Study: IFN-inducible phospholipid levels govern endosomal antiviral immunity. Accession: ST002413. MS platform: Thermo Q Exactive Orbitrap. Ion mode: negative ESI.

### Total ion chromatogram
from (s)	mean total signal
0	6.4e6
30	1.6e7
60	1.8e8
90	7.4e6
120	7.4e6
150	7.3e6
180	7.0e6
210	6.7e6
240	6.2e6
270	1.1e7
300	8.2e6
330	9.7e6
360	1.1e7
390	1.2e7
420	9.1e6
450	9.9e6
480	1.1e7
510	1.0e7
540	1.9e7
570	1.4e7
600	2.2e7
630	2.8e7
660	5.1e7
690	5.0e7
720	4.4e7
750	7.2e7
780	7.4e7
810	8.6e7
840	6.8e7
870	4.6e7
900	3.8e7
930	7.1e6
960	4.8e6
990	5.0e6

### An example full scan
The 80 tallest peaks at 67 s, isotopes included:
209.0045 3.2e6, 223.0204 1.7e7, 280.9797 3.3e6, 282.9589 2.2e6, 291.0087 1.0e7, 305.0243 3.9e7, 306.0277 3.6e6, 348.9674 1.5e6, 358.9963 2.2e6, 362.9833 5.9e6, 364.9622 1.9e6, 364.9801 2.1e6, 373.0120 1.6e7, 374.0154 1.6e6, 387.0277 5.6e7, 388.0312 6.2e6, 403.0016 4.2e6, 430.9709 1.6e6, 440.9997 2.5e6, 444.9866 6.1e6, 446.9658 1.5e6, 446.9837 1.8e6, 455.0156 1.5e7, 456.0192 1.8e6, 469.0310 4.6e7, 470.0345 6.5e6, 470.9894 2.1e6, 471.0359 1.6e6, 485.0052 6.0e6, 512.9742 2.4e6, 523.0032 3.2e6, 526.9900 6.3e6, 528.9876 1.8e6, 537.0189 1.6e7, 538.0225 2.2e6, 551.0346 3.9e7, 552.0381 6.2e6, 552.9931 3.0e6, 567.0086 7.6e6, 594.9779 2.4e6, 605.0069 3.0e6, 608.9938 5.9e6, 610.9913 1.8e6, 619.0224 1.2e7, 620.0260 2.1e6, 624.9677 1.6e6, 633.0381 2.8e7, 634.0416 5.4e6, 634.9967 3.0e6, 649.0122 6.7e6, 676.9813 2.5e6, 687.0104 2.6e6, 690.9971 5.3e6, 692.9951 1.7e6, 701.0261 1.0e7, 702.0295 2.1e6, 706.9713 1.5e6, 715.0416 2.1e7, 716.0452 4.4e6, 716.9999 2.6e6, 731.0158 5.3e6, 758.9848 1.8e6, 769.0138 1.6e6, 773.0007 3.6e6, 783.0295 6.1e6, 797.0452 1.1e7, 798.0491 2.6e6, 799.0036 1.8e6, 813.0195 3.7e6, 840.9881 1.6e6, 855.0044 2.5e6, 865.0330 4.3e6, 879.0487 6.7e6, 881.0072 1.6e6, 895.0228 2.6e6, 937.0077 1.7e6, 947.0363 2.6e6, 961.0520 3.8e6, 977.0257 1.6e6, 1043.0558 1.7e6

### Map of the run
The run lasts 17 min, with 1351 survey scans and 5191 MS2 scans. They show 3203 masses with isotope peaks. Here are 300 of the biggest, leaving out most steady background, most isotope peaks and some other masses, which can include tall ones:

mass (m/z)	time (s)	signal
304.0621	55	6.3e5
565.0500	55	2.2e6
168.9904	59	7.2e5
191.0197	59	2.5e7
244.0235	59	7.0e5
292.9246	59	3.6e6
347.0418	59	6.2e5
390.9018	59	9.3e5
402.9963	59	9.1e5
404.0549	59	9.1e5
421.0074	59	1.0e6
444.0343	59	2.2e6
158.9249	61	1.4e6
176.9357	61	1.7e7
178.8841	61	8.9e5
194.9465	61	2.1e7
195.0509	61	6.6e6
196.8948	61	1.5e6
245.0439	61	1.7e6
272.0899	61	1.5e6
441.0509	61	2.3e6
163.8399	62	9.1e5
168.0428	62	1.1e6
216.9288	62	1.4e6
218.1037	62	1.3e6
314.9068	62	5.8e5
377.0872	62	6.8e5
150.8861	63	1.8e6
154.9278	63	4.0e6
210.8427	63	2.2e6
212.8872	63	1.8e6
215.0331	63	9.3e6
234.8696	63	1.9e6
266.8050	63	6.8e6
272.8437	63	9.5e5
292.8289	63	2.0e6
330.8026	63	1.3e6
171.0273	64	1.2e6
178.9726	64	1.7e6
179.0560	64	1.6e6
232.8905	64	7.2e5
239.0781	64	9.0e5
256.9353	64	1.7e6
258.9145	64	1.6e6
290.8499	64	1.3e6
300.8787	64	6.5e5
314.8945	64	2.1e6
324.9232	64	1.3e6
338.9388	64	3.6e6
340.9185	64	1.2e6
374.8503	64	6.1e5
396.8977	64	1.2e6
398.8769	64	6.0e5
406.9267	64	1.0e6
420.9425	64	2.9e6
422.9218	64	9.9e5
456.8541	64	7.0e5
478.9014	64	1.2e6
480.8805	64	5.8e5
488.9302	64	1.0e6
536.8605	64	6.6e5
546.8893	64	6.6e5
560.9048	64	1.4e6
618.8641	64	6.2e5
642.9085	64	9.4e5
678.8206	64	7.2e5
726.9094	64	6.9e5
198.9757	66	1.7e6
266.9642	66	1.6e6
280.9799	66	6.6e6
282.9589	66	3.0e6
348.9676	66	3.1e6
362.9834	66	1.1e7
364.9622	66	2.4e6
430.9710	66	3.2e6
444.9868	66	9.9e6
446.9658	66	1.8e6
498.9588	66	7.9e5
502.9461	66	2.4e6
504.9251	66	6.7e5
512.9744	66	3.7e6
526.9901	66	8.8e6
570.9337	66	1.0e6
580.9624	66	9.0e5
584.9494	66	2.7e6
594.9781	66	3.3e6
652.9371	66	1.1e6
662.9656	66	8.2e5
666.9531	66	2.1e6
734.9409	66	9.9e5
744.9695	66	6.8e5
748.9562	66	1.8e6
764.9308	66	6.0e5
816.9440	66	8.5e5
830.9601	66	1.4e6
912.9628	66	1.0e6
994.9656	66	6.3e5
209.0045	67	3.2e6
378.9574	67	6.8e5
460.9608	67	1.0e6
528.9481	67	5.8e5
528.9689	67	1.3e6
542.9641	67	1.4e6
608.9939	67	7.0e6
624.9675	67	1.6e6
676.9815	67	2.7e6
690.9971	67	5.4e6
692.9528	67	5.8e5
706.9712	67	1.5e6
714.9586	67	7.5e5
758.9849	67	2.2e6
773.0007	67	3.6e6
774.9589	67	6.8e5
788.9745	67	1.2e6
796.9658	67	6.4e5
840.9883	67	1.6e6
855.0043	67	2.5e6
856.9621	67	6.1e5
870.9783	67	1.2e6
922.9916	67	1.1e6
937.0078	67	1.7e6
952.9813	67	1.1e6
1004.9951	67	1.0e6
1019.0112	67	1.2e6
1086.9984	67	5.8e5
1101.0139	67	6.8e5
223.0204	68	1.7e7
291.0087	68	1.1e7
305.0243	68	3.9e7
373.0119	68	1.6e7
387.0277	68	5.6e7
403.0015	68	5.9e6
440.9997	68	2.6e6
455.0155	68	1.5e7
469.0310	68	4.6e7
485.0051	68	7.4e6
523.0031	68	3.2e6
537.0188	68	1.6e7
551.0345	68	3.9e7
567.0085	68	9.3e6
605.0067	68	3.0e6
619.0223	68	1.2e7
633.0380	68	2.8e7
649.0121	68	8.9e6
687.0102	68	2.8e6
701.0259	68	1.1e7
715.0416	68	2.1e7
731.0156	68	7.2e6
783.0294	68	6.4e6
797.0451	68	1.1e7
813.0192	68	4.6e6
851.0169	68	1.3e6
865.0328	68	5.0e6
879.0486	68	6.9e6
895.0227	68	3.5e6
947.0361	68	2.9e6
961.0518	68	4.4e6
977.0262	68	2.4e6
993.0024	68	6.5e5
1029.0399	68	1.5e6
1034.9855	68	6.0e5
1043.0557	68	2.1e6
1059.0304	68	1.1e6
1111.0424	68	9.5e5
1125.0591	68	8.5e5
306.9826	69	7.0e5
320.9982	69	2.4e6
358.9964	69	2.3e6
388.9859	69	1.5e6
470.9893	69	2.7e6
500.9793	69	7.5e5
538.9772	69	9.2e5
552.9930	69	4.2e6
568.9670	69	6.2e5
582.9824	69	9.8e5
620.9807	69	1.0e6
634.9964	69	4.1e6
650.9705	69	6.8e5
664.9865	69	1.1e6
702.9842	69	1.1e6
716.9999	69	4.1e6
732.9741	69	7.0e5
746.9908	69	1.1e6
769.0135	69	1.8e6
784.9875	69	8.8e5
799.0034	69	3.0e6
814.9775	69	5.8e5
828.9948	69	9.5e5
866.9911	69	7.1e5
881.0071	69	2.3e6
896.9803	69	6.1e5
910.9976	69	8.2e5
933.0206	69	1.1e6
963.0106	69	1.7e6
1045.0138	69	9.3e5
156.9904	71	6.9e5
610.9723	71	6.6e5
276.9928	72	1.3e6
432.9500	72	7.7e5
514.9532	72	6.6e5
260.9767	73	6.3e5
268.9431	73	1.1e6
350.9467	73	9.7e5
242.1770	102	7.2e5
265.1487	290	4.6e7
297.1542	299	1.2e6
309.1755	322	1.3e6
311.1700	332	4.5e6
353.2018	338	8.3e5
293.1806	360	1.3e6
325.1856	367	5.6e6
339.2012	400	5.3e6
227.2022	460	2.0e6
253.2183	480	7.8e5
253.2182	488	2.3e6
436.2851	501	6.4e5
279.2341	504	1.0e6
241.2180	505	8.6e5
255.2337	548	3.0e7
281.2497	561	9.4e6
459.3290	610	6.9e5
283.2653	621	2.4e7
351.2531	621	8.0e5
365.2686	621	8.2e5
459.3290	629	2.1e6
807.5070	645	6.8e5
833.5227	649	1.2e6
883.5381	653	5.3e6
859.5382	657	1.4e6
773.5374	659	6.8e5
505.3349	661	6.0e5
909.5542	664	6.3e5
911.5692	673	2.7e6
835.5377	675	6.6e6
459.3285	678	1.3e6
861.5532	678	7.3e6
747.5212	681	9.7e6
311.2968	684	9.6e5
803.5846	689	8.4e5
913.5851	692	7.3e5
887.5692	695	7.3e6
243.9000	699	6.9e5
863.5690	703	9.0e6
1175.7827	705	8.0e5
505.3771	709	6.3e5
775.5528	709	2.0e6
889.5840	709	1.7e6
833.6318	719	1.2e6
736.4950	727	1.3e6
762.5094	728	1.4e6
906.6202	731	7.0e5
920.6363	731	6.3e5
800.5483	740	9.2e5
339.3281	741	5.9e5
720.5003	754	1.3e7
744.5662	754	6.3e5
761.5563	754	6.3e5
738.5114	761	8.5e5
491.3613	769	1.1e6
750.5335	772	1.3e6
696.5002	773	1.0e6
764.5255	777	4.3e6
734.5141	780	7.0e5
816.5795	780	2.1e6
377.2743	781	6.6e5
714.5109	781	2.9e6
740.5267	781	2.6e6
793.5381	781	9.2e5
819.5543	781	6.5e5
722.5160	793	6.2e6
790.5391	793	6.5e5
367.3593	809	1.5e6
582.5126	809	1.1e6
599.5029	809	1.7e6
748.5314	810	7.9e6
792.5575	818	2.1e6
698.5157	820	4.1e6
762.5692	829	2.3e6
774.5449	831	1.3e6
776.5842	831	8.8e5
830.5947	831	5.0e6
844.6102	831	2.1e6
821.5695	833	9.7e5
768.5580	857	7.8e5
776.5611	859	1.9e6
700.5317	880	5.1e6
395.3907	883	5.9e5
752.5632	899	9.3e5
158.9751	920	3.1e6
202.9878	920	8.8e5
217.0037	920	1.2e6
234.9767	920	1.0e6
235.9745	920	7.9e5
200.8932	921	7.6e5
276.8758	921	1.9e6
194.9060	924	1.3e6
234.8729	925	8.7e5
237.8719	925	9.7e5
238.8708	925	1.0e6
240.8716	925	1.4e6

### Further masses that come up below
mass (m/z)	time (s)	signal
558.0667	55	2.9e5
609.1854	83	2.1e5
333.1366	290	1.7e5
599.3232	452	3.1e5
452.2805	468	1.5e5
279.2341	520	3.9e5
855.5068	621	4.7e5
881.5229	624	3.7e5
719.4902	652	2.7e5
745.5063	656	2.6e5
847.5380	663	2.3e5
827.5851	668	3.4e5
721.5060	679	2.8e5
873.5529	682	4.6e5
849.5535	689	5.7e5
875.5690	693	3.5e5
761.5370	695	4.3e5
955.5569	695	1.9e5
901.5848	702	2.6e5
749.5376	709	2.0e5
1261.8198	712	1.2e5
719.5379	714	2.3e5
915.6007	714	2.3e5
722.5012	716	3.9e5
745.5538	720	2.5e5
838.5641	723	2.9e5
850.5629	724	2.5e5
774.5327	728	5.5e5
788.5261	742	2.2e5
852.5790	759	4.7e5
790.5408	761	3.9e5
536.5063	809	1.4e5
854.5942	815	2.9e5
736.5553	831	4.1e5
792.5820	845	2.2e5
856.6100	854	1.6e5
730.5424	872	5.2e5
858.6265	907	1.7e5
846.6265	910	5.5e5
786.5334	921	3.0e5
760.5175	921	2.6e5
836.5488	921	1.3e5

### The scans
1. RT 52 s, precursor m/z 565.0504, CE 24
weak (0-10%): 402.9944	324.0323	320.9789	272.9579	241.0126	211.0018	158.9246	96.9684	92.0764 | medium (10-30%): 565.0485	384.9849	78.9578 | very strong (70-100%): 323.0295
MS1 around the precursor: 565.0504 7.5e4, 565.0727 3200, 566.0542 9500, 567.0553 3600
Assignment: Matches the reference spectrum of Uridine diphosphate glucose. Formula C15H24N2O17P2, ion [M-H]-, structure O=P(O)(OCC1OC(n2ccc(=O)[nH]c2=O)C(O)C1O)OP(=O)(O)OC1OC(CO)C(O)C(O)C1O. No standard was run, so an isomer is possible. (Nucleosides, nucleotides, and analogues / Pyrimidine nucleotides).
Fragment ions: 565.0485 C15H23N2O17P2- (precursor); 384.9849 C9H11N2O11P2- loss of C6H12O6; 323.0295 C9H12N2O9P-; 320.9789 C6H11O11P2-; 241.0126 C6H10O8P-; 211.0018 C5H8O7P-

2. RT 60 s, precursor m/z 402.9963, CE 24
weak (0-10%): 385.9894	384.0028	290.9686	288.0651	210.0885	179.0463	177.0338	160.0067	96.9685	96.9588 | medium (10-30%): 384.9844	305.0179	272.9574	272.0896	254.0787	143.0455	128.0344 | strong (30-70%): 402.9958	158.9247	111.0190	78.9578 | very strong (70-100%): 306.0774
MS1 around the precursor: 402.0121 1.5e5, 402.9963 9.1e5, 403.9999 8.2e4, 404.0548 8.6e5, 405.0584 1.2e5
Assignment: [M-H]- of C9H14N2O12P2; best candidate, uncertain: Uridine 5'-diphosphate, O=c1ccn(C2OC(COP(=O)(O)OP(=O)(O)O)C(O)C2O)c(=O)[nH]1. Much of the strong signal is not assigned to this ion.

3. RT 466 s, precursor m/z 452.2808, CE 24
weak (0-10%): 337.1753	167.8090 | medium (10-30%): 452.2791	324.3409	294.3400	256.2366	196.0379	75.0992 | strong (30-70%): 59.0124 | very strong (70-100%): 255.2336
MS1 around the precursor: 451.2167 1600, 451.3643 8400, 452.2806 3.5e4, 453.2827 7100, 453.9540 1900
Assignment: Fragments are those of a lysophosphatidylethanolamine. Mass fits LPE 16:0, C21H44NO7P, as [M-H]-. Branching and the place of the chain on the backbone are not determined.
Fragment ions: 452.2791 C21H43NO7P- (precursor); 255.2336 C16H31O2- loss of C5H12NO5P; 196.0379 C5H11NO5P-

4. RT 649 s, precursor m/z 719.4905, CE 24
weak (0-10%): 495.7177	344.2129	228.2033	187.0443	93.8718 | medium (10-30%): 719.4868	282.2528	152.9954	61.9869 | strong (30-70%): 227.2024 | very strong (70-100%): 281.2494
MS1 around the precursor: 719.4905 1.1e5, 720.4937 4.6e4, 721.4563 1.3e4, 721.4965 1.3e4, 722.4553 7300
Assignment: Fragments are those of a phosphatidylglycerol (or its isomer BMP). Mass fits PG 14:0_18:1, C38H73O10P, as [M-H]-. Chain lengths come from the fragments; sn-positions and double-bond positions are open.
Fragment ions: 719.4868 C38H72O10P- (precursor); 281.2494 C18H33O2-; 227.2024 C14H27O2-; 152.9954 C3H6O5P-

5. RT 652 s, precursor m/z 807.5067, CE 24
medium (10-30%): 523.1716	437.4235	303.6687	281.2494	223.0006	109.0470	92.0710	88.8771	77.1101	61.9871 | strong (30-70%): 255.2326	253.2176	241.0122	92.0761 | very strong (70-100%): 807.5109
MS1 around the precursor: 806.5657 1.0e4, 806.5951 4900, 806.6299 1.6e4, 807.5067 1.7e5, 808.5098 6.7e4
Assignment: Level 3: PI 16:0_16:1 | C41H77O13P | [M-H]-.
Fragment ions: 807.5109 C41H76O13P- (precursor); 281.2494 C18H33O2-; 255.2326 C16H31O2-; 253.2176 C16H29O2-; 241.0122 C6H10O8P-

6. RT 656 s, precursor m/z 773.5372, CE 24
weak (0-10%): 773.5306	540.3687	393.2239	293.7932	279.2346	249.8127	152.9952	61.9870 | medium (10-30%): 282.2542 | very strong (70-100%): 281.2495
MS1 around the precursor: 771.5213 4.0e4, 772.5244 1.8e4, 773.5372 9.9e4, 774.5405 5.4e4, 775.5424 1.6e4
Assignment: Level 3: PG 18:1_18:1 | C42H79O10P | [M-H]-.
Fragment ions: 773.5306 C42H78O10P- (precursor); 281.2495 C18H33O2-

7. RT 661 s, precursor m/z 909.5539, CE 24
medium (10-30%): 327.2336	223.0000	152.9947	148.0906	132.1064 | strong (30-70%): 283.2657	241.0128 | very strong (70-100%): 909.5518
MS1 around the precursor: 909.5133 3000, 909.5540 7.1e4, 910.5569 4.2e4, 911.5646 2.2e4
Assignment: Level 3: PI 18:0_22:6 | C49H83O13P | [M-H]-. Chain lengths come from the fragments; sn-positions and double-bond positions are open.
Fragment ions: 909.5518 C49H82O13P- (precursor); 327.2336 C22H31O2-; 283.2657 C18H35O2-; 241.0128 C6H10O8P-; 148.0906 C10H12O-•

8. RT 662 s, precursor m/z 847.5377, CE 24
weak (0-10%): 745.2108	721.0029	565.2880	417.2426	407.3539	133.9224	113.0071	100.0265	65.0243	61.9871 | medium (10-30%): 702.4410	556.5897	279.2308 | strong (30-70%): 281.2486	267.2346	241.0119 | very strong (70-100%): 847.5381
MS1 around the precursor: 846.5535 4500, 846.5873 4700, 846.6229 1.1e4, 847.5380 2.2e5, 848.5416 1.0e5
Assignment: Lipid: PI 17:1_18:1 (C44H81O13P, [M-H]-). Double-bond positions are not determined.
Fragment ions: 847.5381 C44H80O13P- (precursor); 417.2426 C21H38O6P-; 407.3539 C26H47O3-; 281.2486 C18H33O2-; 241.0119 C6H10O8P-; 65.0243 CH5O3-

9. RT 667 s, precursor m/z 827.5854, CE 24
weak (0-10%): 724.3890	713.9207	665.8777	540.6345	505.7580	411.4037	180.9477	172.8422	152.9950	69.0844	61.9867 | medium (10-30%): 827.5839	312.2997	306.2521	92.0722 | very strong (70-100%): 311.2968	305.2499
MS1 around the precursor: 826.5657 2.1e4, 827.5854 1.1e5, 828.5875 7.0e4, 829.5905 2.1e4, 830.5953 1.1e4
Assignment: PG 20:0_20:3, C46H85O10P, [M-H]-; phosphatidylglycerol (or its isomer BMP) by its class-specific fragments. Double-bond positions are not determined.
Fragment ions: 827.5839 C46H84O10P- (precursor); 311.2968 C20H39O2-; 305.2499 C20H33O2-

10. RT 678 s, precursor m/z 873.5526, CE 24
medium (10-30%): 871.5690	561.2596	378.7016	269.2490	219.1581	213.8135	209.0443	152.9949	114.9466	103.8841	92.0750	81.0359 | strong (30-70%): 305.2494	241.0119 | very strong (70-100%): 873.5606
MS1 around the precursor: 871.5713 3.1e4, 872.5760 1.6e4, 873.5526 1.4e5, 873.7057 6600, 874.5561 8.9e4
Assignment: [M-H]- of PI 17:0_20:3, C46H83O13P (rule-based lipid annotation).
Fragment ions: 873.5606 C46H82O13P- (precursor); 305.2494 C20H33O2-; 269.2490 C17H33O2-; 241.0119 C6H10O8P-

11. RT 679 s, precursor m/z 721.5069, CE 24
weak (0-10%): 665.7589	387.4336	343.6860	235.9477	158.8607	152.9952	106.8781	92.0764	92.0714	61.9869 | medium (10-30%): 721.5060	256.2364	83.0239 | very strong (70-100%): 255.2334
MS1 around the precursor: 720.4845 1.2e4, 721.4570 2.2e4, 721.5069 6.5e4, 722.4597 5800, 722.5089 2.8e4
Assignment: Level 3: PG 16:0_16:0 | C38H75O10P | [M-H]-. Branching and the place of the chain on the backbone are not determined.
Fragment ions: 721.5060 C38H74O10P- (precursor); 255.2334 C16H31O2-; 152.9952 C3H6O5P-

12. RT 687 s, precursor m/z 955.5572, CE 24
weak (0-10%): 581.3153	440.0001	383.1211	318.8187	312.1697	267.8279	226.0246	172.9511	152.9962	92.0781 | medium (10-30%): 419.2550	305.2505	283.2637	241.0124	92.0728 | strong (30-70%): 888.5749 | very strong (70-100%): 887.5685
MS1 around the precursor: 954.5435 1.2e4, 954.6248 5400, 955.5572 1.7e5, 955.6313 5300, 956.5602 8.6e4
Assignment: Likely the lipid PI 38:3 (C47H85O13P, [M-H+HCOONa]-). Another ion of the same compound would help confirm this.
Fragment ions: 888.5749 C47H85O13P-•; 887.5685 C47H84O13P- loss of CHNaO2; 419.2550 C19H41NaO6P-

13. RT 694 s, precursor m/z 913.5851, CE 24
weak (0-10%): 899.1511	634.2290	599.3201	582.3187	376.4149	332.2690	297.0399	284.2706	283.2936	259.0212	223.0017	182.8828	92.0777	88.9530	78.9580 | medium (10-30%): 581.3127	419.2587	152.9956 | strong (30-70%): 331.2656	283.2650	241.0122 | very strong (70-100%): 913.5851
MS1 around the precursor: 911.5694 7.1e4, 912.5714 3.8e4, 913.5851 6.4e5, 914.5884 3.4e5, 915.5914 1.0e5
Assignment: Lipid: PI 18:0_22:4 (C49H87O13P, [M-H]-). Chain lengths come from the fragments; sn-positions and double-bond positions are open.
Fragment ions: 913.5851 C49H86O13P- (precursor); 599.3201 C27H52O12P-; 419.2587 C21H40O6P-; 331.2656 C22H35O2-; 283.2650 C18H35O2-; 241.0122 C6H10O8P-; 223.0017 C6H8O7P-; 152.9956 C3H6O5P-

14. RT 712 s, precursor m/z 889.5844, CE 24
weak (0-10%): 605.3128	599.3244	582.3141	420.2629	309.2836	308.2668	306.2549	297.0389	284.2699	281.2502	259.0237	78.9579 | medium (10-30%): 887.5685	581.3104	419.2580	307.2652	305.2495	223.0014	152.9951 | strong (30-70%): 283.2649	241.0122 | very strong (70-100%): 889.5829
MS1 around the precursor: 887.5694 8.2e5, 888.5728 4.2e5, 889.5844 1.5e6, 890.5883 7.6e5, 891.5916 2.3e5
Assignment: Fragments are those of a phosphatidylinositol. Mass fits PI 18:0_20:2, C47H87O13P, as [M-H]-. Chain lengths come from the fragments; sn-positions and double-bond positions are open.
Fragment ions: 889.5829 C47H86O13P- (precursor); 581.3104 C27H50O11P-; 419.2580 C21H40O6P-; 307.2652 C20H35O2-; 305.2495 C20H33O2-; 297.0389 C9H14O9P-; 283.2649 C18H35O2-; 259.0237 C6H12O9P-; 241.0122 C6H10O8P-; 223.0014 C6H8O7P-

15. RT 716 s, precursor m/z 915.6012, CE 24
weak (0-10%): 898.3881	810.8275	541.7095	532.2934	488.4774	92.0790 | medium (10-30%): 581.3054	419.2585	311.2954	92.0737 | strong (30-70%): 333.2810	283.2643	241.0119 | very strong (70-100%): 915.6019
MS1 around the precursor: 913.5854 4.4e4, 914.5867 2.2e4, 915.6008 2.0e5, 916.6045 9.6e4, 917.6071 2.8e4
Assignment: The fragments point to phosphatidylinositol: PI 18:0_22:3, C49H89O13P, [M-H]-. Double-bond positions are not determined.
Fragment ions: 915.6019 C49H88O13P- (precursor); 419.2585 C21H40O6P-; 333.2810 C22H37O2-; 311.2954 C20H39O2-; 283.2643 C18H35O2-; 241.0119 C6H10O8P-

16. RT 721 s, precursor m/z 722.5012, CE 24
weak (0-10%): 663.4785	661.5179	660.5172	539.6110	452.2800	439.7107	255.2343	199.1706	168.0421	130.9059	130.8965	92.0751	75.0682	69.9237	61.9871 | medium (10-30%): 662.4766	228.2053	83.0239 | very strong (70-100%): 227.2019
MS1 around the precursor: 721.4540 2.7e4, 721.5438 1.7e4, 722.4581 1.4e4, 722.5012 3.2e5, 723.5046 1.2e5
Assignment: Level 3: PC 14:0_14:0 | C36H72NO8P | [M+HCOO]-. Branching and the place of the chain on the backbone are not determined.
Fragment ions: 662.4766 C35H69NO8P- loss of C2H4O2; 227.2019 C14H27O2-; 199.1706 C12H23O2-

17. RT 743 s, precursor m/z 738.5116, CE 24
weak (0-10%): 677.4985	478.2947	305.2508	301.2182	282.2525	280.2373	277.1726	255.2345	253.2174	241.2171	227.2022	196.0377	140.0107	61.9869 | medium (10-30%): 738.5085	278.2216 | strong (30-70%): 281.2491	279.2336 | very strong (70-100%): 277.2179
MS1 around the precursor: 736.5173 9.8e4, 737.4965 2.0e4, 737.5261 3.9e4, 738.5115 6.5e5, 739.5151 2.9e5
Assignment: Fragments are those of a phosphatidylethanolamine. Mass fits PE 36:4, C41H74NO8P, as [M-H]-. Sum composition; the individual chains are not resolved.
Fragment ions: 738.5085 C41H73NO8P- (precursor); 478.2947 C23H45NO7P-; 281.2491 C18H33O2-; 279.2336 C18H31O2-; 277.2179 C18H29O2-; 253.2174 C16H29O2-; 241.2171 C15H29O2-; 227.2022 C14H27O2-

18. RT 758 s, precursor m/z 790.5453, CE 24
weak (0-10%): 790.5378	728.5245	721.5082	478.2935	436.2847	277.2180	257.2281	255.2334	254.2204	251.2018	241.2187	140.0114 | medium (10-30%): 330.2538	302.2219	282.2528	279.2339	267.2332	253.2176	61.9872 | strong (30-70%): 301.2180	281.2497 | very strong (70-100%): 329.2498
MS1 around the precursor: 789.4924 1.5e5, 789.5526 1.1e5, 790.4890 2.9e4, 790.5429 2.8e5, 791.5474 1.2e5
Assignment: [M-H]- of PE 18:1_22:5, C45H78NO8P (rule-based lipid annotation). Double-bond positions are not determined.
Fragment ions: 790.5378 C45H77NO8P- (precursor); 478.2935 C23H45NO7P-; 436.2847 C21H43NO6P-; 329.2498 C22H33O2-; 301.2180 C20H29O2-; 281.2497 C18H33O2-; 279.2339 C18H31O2-; 277.2180 C18H29O2-; 267.2332 C17H31O2-; 257.2281 C19H29-; 255.2334 C16H31O2-; 253.2176 C16H29O2-; 251.2018 C16H27O2-; 241.2187 C15H29O2-; 140.0114 C2H7NO4P-

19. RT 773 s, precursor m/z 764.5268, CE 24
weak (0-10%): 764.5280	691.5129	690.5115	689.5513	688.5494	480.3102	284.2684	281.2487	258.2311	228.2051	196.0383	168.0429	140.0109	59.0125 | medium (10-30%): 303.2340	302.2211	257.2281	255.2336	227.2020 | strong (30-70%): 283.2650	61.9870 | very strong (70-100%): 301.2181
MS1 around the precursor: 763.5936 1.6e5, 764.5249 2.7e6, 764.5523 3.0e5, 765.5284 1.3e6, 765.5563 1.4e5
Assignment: PE 18:0_20:5, C43H76NO8P, [M-H]-; phosphatidylethanolamine by its class-specific fragments.
Fragment ions: 764.5280 C43H75NO8P- (precursor); 480.3102 C23H47NO7P-; 303.2340 C20H31O2-; 301.2181 C20H29O2-; 283.2650 C18H35O2-; 281.2487 C18H33O2-; 257.2281 C19H29-; 255.2336 C16H31O2-; 227.2020 C14H27O2-; 196.0383 C5H11NO5P-; 168.0429 C4H11NO4P-

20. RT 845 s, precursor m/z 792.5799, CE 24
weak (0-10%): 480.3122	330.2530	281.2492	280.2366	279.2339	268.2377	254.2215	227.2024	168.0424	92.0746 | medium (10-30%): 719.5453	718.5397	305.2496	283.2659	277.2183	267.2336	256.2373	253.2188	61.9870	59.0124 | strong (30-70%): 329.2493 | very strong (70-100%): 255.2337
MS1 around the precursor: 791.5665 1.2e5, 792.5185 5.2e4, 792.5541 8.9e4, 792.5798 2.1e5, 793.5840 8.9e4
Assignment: Lipid: PC 16:0_16:0 (C40H80NO8P, [M+CH3COO]-). The spectrum gives chain length, not branching or attachment site.
Fragment ions: 718.5397 C39H77NO8P- loss of C3H6O2; 329.2493 C22H33O2-; 305.2496 C20H33O2-; 281.2492 C18H33O2-; 279.2339 C18H31O2-; 277.2183 C18H29O2-; 267.2336 C17H31O2-; 255.2337 C16H31O2-; 227.2024 C14H27O2-

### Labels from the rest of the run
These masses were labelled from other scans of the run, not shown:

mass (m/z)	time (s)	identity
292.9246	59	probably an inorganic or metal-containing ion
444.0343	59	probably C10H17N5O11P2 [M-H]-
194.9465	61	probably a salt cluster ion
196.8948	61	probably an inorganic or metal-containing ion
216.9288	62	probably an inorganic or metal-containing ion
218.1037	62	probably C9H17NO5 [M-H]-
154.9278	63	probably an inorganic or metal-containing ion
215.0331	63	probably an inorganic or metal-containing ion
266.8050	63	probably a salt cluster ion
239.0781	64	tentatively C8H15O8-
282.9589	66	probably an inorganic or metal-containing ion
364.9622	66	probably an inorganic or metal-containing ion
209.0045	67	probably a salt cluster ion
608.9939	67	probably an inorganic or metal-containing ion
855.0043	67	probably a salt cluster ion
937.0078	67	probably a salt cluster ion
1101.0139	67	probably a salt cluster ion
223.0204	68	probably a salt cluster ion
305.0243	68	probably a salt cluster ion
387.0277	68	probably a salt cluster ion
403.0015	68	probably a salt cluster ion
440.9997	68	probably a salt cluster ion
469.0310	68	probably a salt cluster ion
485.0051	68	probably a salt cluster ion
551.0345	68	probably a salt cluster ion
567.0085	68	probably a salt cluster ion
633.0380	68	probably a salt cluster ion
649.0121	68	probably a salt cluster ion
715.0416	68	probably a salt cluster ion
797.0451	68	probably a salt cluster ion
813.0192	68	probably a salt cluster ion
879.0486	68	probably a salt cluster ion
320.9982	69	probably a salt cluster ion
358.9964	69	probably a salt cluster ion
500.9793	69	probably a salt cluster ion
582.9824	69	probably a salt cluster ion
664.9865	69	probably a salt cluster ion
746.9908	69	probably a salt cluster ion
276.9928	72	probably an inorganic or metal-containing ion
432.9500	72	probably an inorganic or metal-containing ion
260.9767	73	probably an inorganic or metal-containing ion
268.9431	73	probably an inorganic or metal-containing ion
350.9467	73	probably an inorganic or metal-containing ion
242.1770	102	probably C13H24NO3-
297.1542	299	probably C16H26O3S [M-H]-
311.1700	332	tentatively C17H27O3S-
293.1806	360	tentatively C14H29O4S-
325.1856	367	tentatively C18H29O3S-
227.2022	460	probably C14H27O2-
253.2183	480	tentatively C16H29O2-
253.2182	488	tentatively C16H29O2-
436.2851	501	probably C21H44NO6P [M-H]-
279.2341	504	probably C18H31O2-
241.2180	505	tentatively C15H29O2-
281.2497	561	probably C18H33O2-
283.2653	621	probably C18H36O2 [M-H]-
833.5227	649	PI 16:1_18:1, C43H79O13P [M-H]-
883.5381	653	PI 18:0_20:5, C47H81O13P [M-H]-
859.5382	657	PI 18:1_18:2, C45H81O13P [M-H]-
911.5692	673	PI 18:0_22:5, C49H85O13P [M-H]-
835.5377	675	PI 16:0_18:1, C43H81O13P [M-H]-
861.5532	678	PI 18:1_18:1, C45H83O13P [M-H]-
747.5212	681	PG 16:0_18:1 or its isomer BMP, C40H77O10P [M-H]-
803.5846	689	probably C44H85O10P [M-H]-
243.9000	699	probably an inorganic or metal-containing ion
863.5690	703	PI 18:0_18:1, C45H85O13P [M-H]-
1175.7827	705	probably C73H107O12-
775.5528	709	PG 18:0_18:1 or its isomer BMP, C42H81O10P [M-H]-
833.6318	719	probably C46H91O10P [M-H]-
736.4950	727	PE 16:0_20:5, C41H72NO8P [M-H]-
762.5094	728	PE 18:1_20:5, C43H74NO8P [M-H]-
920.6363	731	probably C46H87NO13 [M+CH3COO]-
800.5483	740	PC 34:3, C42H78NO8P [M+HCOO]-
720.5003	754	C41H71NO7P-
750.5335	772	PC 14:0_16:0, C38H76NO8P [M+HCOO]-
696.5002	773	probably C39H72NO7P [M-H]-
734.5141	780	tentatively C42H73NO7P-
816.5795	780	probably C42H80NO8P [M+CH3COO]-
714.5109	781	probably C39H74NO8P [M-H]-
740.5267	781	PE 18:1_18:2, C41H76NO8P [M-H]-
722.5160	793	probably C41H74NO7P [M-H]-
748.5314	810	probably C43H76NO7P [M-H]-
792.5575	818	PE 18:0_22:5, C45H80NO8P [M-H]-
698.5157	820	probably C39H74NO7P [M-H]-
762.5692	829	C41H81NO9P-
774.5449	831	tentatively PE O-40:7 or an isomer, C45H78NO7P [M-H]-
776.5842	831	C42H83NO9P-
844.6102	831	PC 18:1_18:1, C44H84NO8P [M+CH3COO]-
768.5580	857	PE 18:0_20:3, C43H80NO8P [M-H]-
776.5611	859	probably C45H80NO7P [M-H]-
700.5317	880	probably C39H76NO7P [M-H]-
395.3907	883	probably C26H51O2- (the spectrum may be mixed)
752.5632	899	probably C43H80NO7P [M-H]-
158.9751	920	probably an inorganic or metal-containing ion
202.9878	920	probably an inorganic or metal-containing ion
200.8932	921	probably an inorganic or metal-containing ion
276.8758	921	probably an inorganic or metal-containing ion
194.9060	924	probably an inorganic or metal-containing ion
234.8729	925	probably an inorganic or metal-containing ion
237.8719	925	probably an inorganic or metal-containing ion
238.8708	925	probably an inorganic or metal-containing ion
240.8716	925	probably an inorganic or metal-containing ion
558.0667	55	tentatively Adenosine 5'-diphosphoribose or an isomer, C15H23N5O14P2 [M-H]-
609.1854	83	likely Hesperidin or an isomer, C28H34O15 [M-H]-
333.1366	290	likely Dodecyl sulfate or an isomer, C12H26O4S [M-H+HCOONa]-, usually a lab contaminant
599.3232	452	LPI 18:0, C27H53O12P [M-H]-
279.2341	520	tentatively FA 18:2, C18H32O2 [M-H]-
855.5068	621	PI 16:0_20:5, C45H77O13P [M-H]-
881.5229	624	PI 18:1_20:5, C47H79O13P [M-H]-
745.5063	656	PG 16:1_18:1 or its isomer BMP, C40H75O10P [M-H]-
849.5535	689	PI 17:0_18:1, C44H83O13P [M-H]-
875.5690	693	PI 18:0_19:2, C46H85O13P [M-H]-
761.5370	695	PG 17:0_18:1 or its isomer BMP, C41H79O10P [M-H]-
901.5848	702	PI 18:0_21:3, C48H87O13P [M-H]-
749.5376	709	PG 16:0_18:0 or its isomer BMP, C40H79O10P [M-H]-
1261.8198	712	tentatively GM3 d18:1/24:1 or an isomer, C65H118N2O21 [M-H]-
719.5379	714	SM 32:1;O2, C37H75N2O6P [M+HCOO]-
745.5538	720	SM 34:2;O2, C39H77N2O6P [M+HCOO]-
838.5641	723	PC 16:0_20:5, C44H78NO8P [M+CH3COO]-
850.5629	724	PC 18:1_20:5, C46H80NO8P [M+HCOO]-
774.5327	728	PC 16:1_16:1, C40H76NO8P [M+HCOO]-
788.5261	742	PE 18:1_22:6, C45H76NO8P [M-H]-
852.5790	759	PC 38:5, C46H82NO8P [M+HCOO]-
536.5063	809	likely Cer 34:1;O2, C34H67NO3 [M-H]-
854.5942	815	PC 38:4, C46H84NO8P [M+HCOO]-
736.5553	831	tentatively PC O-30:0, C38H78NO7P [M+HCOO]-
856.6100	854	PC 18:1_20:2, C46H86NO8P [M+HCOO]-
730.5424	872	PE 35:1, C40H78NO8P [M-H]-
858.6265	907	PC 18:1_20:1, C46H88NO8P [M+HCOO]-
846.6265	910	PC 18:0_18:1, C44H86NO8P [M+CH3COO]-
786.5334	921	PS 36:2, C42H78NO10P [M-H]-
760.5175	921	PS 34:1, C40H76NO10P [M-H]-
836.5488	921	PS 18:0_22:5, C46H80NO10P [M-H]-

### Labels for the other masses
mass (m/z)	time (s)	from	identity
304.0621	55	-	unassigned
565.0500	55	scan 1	putatively Uridine diphosphate glucose or an isomer, C15H24N2O17P2 [M-H]-
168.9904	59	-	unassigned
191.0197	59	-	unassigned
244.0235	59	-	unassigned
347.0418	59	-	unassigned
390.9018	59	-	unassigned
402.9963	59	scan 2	tentatively Uridine 5'-diphosphate, C9H14N2O12P2 [M-H]- (the spectrum may be mixed)
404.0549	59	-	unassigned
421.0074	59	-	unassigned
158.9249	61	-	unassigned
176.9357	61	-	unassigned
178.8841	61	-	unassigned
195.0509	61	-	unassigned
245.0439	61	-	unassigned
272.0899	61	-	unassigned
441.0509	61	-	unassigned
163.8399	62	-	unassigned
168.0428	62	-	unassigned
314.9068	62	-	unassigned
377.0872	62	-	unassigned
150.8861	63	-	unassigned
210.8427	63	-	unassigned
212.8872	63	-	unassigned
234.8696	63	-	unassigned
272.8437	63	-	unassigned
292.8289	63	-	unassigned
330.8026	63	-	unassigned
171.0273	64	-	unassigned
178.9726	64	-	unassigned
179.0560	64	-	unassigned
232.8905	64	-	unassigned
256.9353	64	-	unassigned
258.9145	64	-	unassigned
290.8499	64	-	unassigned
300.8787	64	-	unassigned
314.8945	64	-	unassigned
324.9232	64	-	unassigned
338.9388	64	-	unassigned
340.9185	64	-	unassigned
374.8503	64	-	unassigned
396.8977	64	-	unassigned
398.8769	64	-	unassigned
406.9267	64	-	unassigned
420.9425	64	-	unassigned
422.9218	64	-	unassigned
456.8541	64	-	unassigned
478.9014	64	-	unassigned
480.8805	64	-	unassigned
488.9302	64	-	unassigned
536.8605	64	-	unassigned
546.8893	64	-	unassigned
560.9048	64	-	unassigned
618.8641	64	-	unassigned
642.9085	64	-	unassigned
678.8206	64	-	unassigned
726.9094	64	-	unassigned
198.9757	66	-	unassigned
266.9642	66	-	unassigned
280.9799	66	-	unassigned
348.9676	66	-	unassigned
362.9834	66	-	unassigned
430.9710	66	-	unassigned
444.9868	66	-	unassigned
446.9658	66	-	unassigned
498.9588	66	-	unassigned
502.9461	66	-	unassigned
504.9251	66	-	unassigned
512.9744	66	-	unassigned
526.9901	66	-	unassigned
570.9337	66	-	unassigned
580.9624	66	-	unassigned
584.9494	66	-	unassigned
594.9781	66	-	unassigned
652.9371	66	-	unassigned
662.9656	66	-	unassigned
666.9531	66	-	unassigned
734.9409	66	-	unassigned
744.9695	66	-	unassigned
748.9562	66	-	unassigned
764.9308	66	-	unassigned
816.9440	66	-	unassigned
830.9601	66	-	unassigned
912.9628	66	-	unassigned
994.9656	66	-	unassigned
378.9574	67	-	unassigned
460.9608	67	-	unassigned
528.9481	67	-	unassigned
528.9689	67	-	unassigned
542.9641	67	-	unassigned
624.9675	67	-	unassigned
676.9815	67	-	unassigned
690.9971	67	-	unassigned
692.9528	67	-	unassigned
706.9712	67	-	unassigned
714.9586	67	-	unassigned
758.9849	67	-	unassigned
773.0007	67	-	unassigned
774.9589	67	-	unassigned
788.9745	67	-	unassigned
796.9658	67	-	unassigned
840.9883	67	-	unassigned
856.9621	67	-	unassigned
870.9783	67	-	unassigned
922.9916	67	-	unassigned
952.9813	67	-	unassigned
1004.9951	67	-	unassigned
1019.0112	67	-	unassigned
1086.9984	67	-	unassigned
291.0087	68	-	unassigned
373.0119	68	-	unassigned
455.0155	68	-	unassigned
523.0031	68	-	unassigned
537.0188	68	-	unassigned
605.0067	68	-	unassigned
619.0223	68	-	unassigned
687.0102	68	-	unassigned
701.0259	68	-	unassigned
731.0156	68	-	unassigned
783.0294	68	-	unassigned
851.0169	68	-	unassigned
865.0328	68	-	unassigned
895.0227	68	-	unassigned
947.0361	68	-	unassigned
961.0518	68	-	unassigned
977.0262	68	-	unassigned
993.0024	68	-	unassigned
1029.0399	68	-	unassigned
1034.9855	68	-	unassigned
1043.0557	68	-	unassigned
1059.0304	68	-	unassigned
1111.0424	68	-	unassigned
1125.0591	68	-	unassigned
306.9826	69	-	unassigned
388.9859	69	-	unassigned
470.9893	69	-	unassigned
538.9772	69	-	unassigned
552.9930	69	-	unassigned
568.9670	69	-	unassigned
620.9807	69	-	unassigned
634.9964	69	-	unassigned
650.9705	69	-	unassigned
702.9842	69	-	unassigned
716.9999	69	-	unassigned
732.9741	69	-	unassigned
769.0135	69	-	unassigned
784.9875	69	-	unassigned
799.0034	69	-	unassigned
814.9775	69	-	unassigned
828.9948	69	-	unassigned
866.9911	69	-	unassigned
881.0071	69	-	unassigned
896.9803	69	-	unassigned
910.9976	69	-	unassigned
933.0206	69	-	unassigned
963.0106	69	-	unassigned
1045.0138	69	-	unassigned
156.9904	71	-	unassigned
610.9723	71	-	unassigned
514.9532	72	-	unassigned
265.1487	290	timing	probably [M-H]- of the molecule that gives 333.1366 (likely Dodecyl sulfate or an isomer), usually a lab contaminant
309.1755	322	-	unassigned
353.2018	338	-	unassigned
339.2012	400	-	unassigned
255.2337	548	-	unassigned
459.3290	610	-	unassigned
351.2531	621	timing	probably [M-H+HCOONa]- of the molecule that gives 283.2653 (C18H36O2)
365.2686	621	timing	probably [M-H+CH3COONa]- of the molecule that gives 283.2653 (C18H36O2)
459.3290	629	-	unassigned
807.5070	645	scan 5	PI 16:0_16:1, C41H77O13P [M-H]-
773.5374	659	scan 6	PG 18:1_18:1 or its isomer BMP, C42H79O10P [M-H]-
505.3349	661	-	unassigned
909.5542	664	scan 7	PI 18:0_22:6, C49H83O13P [M-H]-
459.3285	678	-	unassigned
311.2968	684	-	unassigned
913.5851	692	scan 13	PI 18:0_22:4, C49H87O13P [M-H]-
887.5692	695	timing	probably [M-H]- of the molecule that gives 955.5569 (likely PI 38:3)
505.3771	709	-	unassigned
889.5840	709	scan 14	PI 18:0_20:2, C47H87O13P [M-H]-
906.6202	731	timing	probably [M+HCOO]- of the molecule that gives 920.6363 (C46H87NO13)
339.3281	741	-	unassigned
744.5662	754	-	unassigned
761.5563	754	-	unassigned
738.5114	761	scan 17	PE 36:4, C41H74NO8P [M-H]-
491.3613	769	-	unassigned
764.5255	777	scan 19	PE 18:0_20:5, C43H76NO8P [M-H]-
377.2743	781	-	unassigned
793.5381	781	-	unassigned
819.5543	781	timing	probably [M+NO3]- of the molecule that gives 816.5795 (C42H80NO8P)
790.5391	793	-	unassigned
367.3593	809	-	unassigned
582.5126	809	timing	probably [M+HCOO]- of the molecule that gives 536.5063 (likely Cer 34:1;O2)
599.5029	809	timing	probably [M+NO3]- of the molecule that gives 536.5063 (likely Cer 34:1;O2)
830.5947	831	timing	probably [M+HCOO]- of the molecule that gives 844.6102 (PC 18:1_18:1)
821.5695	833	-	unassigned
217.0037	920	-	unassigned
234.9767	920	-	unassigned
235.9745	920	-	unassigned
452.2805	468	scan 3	LPE 16:0, C21H44NO7P [M-H]-
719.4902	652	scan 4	PG 14:0_18:1 or its isomer BMP, C38H73O10P [M-H]-
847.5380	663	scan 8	PI 17:1_18:1, C44H81O13P [M-H]-
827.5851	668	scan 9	PG 20:0_20:3 or its isomer BMP, C46H85O10P [M-H]-
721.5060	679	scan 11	PG 16:0_16:0 or its isomer BMP, C38H75O10P [M-H]-
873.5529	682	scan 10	PI 17:0_20:3, C46H83O13P [M-H]-
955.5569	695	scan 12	likely PI 38:3, C47H85O13P [M-H+HCOONa]-
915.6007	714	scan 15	PI 18:0_22:3, C49H89O13P [M-H]-
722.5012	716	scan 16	PC 14:0_14:0, C36H72NO8P [M+HCOO]-
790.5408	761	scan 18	PE 18:1_22:5, C45H78NO8P [M-H]-
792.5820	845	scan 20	PC 16:0_16:0, C40H80NO8P [M+CH3COO]-

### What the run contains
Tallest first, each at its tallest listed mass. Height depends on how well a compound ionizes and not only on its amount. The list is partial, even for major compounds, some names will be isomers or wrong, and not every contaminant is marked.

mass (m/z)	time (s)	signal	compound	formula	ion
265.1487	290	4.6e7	likely Dodecyl sulfate or an isomer, usually a lab contaminant	C12H26O4S	probably [M-H]-
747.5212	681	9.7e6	PG 16:0_18:1 or its isomer BMP	C40H77O10P	[M-H]-
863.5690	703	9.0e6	PI 18:0_18:1	C45H85O13P	[M-H]-
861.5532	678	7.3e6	PI 18:1_18:1	C45H83O13P	[M-H]-
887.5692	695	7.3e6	likely PI 38:3	C47H85O13P	probably [M-H]-
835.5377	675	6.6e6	PI 16:0_18:1	C43H81O13P	[M-H]-
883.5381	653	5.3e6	PI 18:0_20:5	C47H81O13P	[M-H]-
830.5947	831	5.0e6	PC 18:1_18:1	C44H84NO8P	probably [M+HCOO]-
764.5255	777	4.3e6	PE 18:0_20:5	C43H76NO8P	[M-H]-
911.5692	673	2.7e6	PI 18:0_22:5	C49H85O13P	[M-H]-
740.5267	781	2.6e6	PE 18:1_18:2	C41H76NO8P	[M-H]-
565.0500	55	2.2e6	putatively Uridine diphosphate glucose or an isomer	C15H24N2O17P2	[M-H]-
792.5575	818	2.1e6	PE 18:0_22:5	C45H80NO8P	[M-H]-
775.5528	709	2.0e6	PG 18:0_18:1 or its isomer BMP	C42H81O10P	[M-H]-
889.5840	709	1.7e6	PI 18:0_20:2	C47H87O13P	[M-H]-
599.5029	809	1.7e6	likely Cer 34:1;O2	C34H67NO3	probably [M+NO3]-
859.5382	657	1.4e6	PI 18:1_18:2	C45H81O13P	[M-H]-
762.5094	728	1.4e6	PE 18:1_20:5	C43H74NO8P	[M-H]-
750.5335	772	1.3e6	PC 14:0_16:0	C38H76NO8P	[M+HCOO]-
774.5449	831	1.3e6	tentatively PE O-40:7 or an isomer	C45H78NO7P	[M-H]-
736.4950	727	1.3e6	PE 16:0_20:5	C41H72NO8P	[M-H]-
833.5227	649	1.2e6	PI 16:1_18:1	C43H79O13P	[M-H]-
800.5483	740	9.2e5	PC 34:3	C42H78NO8P	[M+HCOO]-
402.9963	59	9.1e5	tentatively Uridine 5'-diphosphate (the spectrum may be mixed)	C9H14N2O12P2	[M-H]-
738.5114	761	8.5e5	PE 36:4	C41H74NO8P	[M-H]-
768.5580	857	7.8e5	PE 18:0_20:3	C43H80NO8P	[M-H]-
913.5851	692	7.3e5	PI 18:0_22:4	C49H87O13P	[M-H]-
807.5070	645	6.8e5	PI 16:0_16:1	C41H77O13P	[M-H]-
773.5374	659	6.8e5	PG 18:1_18:1 or its isomer BMP	C42H79O10P	[M-H]-
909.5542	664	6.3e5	PI 18:0_22:6	C49H83O13P	[M-H]-
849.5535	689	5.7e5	PI 17:0_18:1	C44H83O13P	[M-H]-
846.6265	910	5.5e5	PC 18:0_18:1	C44H86NO8P	[M+CH3COO]-
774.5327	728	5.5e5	PC 16:1_16:1	C40H76NO8P	[M+HCOO]-
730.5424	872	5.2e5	PE 35:1	C40H78NO8P	[M-H]-
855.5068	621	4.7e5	PI 16:0_20:5	C45H77O13P	[M-H]-
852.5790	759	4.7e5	PC 38:5	C46H82NO8P	[M+HCOO]-
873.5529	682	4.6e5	PI 17:0_20:3	C46H83O13P	[M-H]-
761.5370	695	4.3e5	PG 17:0_18:1 or its isomer BMP	C41H79O10P	[M-H]-
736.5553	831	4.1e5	tentatively PC O-30:0	C38H78NO7P	[M+HCOO]-
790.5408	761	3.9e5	PE 18:1_22:5	C45H78NO8P	[M-H]-
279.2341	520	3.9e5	tentatively FA 18:2	C18H32O2	[M-H]-
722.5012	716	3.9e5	PC 14:0_14:0	C36H72NO8P	[M+HCOO]-
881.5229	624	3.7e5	PI 18:1_20:5	C47H79O13P	[M-H]-
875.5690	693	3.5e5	PI 18:0_19:2	C46H85O13P	[M-H]-
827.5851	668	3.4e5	PG 20:0_20:3 or its isomer BMP	C46H85O10P	[M-H]-
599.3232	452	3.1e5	LPI 18:0	C27H53O12P	[M-H]-
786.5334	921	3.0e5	PS 36:2	C42H78NO10P	[M-H]-
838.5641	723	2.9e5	PC 16:0_20:5	C44H78NO8P	[M+CH3COO]-
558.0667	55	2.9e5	tentatively Adenosine 5'-diphosphoribose or an isomer	C15H23N5O14P2	[M-H]-
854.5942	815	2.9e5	PC 38:4	C46H84NO8P	[M+HCOO]-
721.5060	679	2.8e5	PG 16:0_16:0 or its isomer BMP	C38H75O10P	[M-H]-
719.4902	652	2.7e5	PG 14:0_18:1 or its isomer BMP	C38H73O10P	[M-H]-
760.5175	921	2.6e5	PS 34:1	C40H76NO10P	[M-H]-
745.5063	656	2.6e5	PG 16:1_18:1 or its isomer BMP	C40H75O10P	[M-H]-
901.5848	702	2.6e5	PI 18:0_21:3	C48H87O13P	[M-H]-
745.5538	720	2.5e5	SM 34:2;O2	C39H77N2O6P	[M+HCOO]-
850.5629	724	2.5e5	PC 18:1_20:5	C46H80NO8P	[M+HCOO]-
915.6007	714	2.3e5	PI 18:0_22:3	C49H89O13P	[M-H]-
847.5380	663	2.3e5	PI 17:1_18:1	C44H81O13P	[M-H]-
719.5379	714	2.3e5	SM 32:1;O2	C37H75N2O6P	[M+HCOO]-
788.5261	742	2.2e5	PE 18:1_22:6	C45H76NO8P	[M-H]-
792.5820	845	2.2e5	PC 16:0_16:0	C40H80NO8P	[M+CH3COO]-
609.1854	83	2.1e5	likely Hesperidin or an isomer	C28H34O15	[M-H]-
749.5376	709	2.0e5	PG 16:0_18:0 or its isomer BMP	C40H79O10P	[M-H]-
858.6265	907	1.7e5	PC 18:1_20:1	C46H88NO8P	[M+HCOO]-
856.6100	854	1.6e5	PC 18:1_20:2	C46H86NO8P	[M+HCOO]-
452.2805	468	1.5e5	LPE 16:0	C21H44NO7P	[M-H]-
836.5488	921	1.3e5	PS 18:0_22:5	C46H80NO10P	[M-H]-
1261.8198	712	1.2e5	tentatively GM3 d18:1/24:1 or an isomer	C65H118N2O21	[M-H]-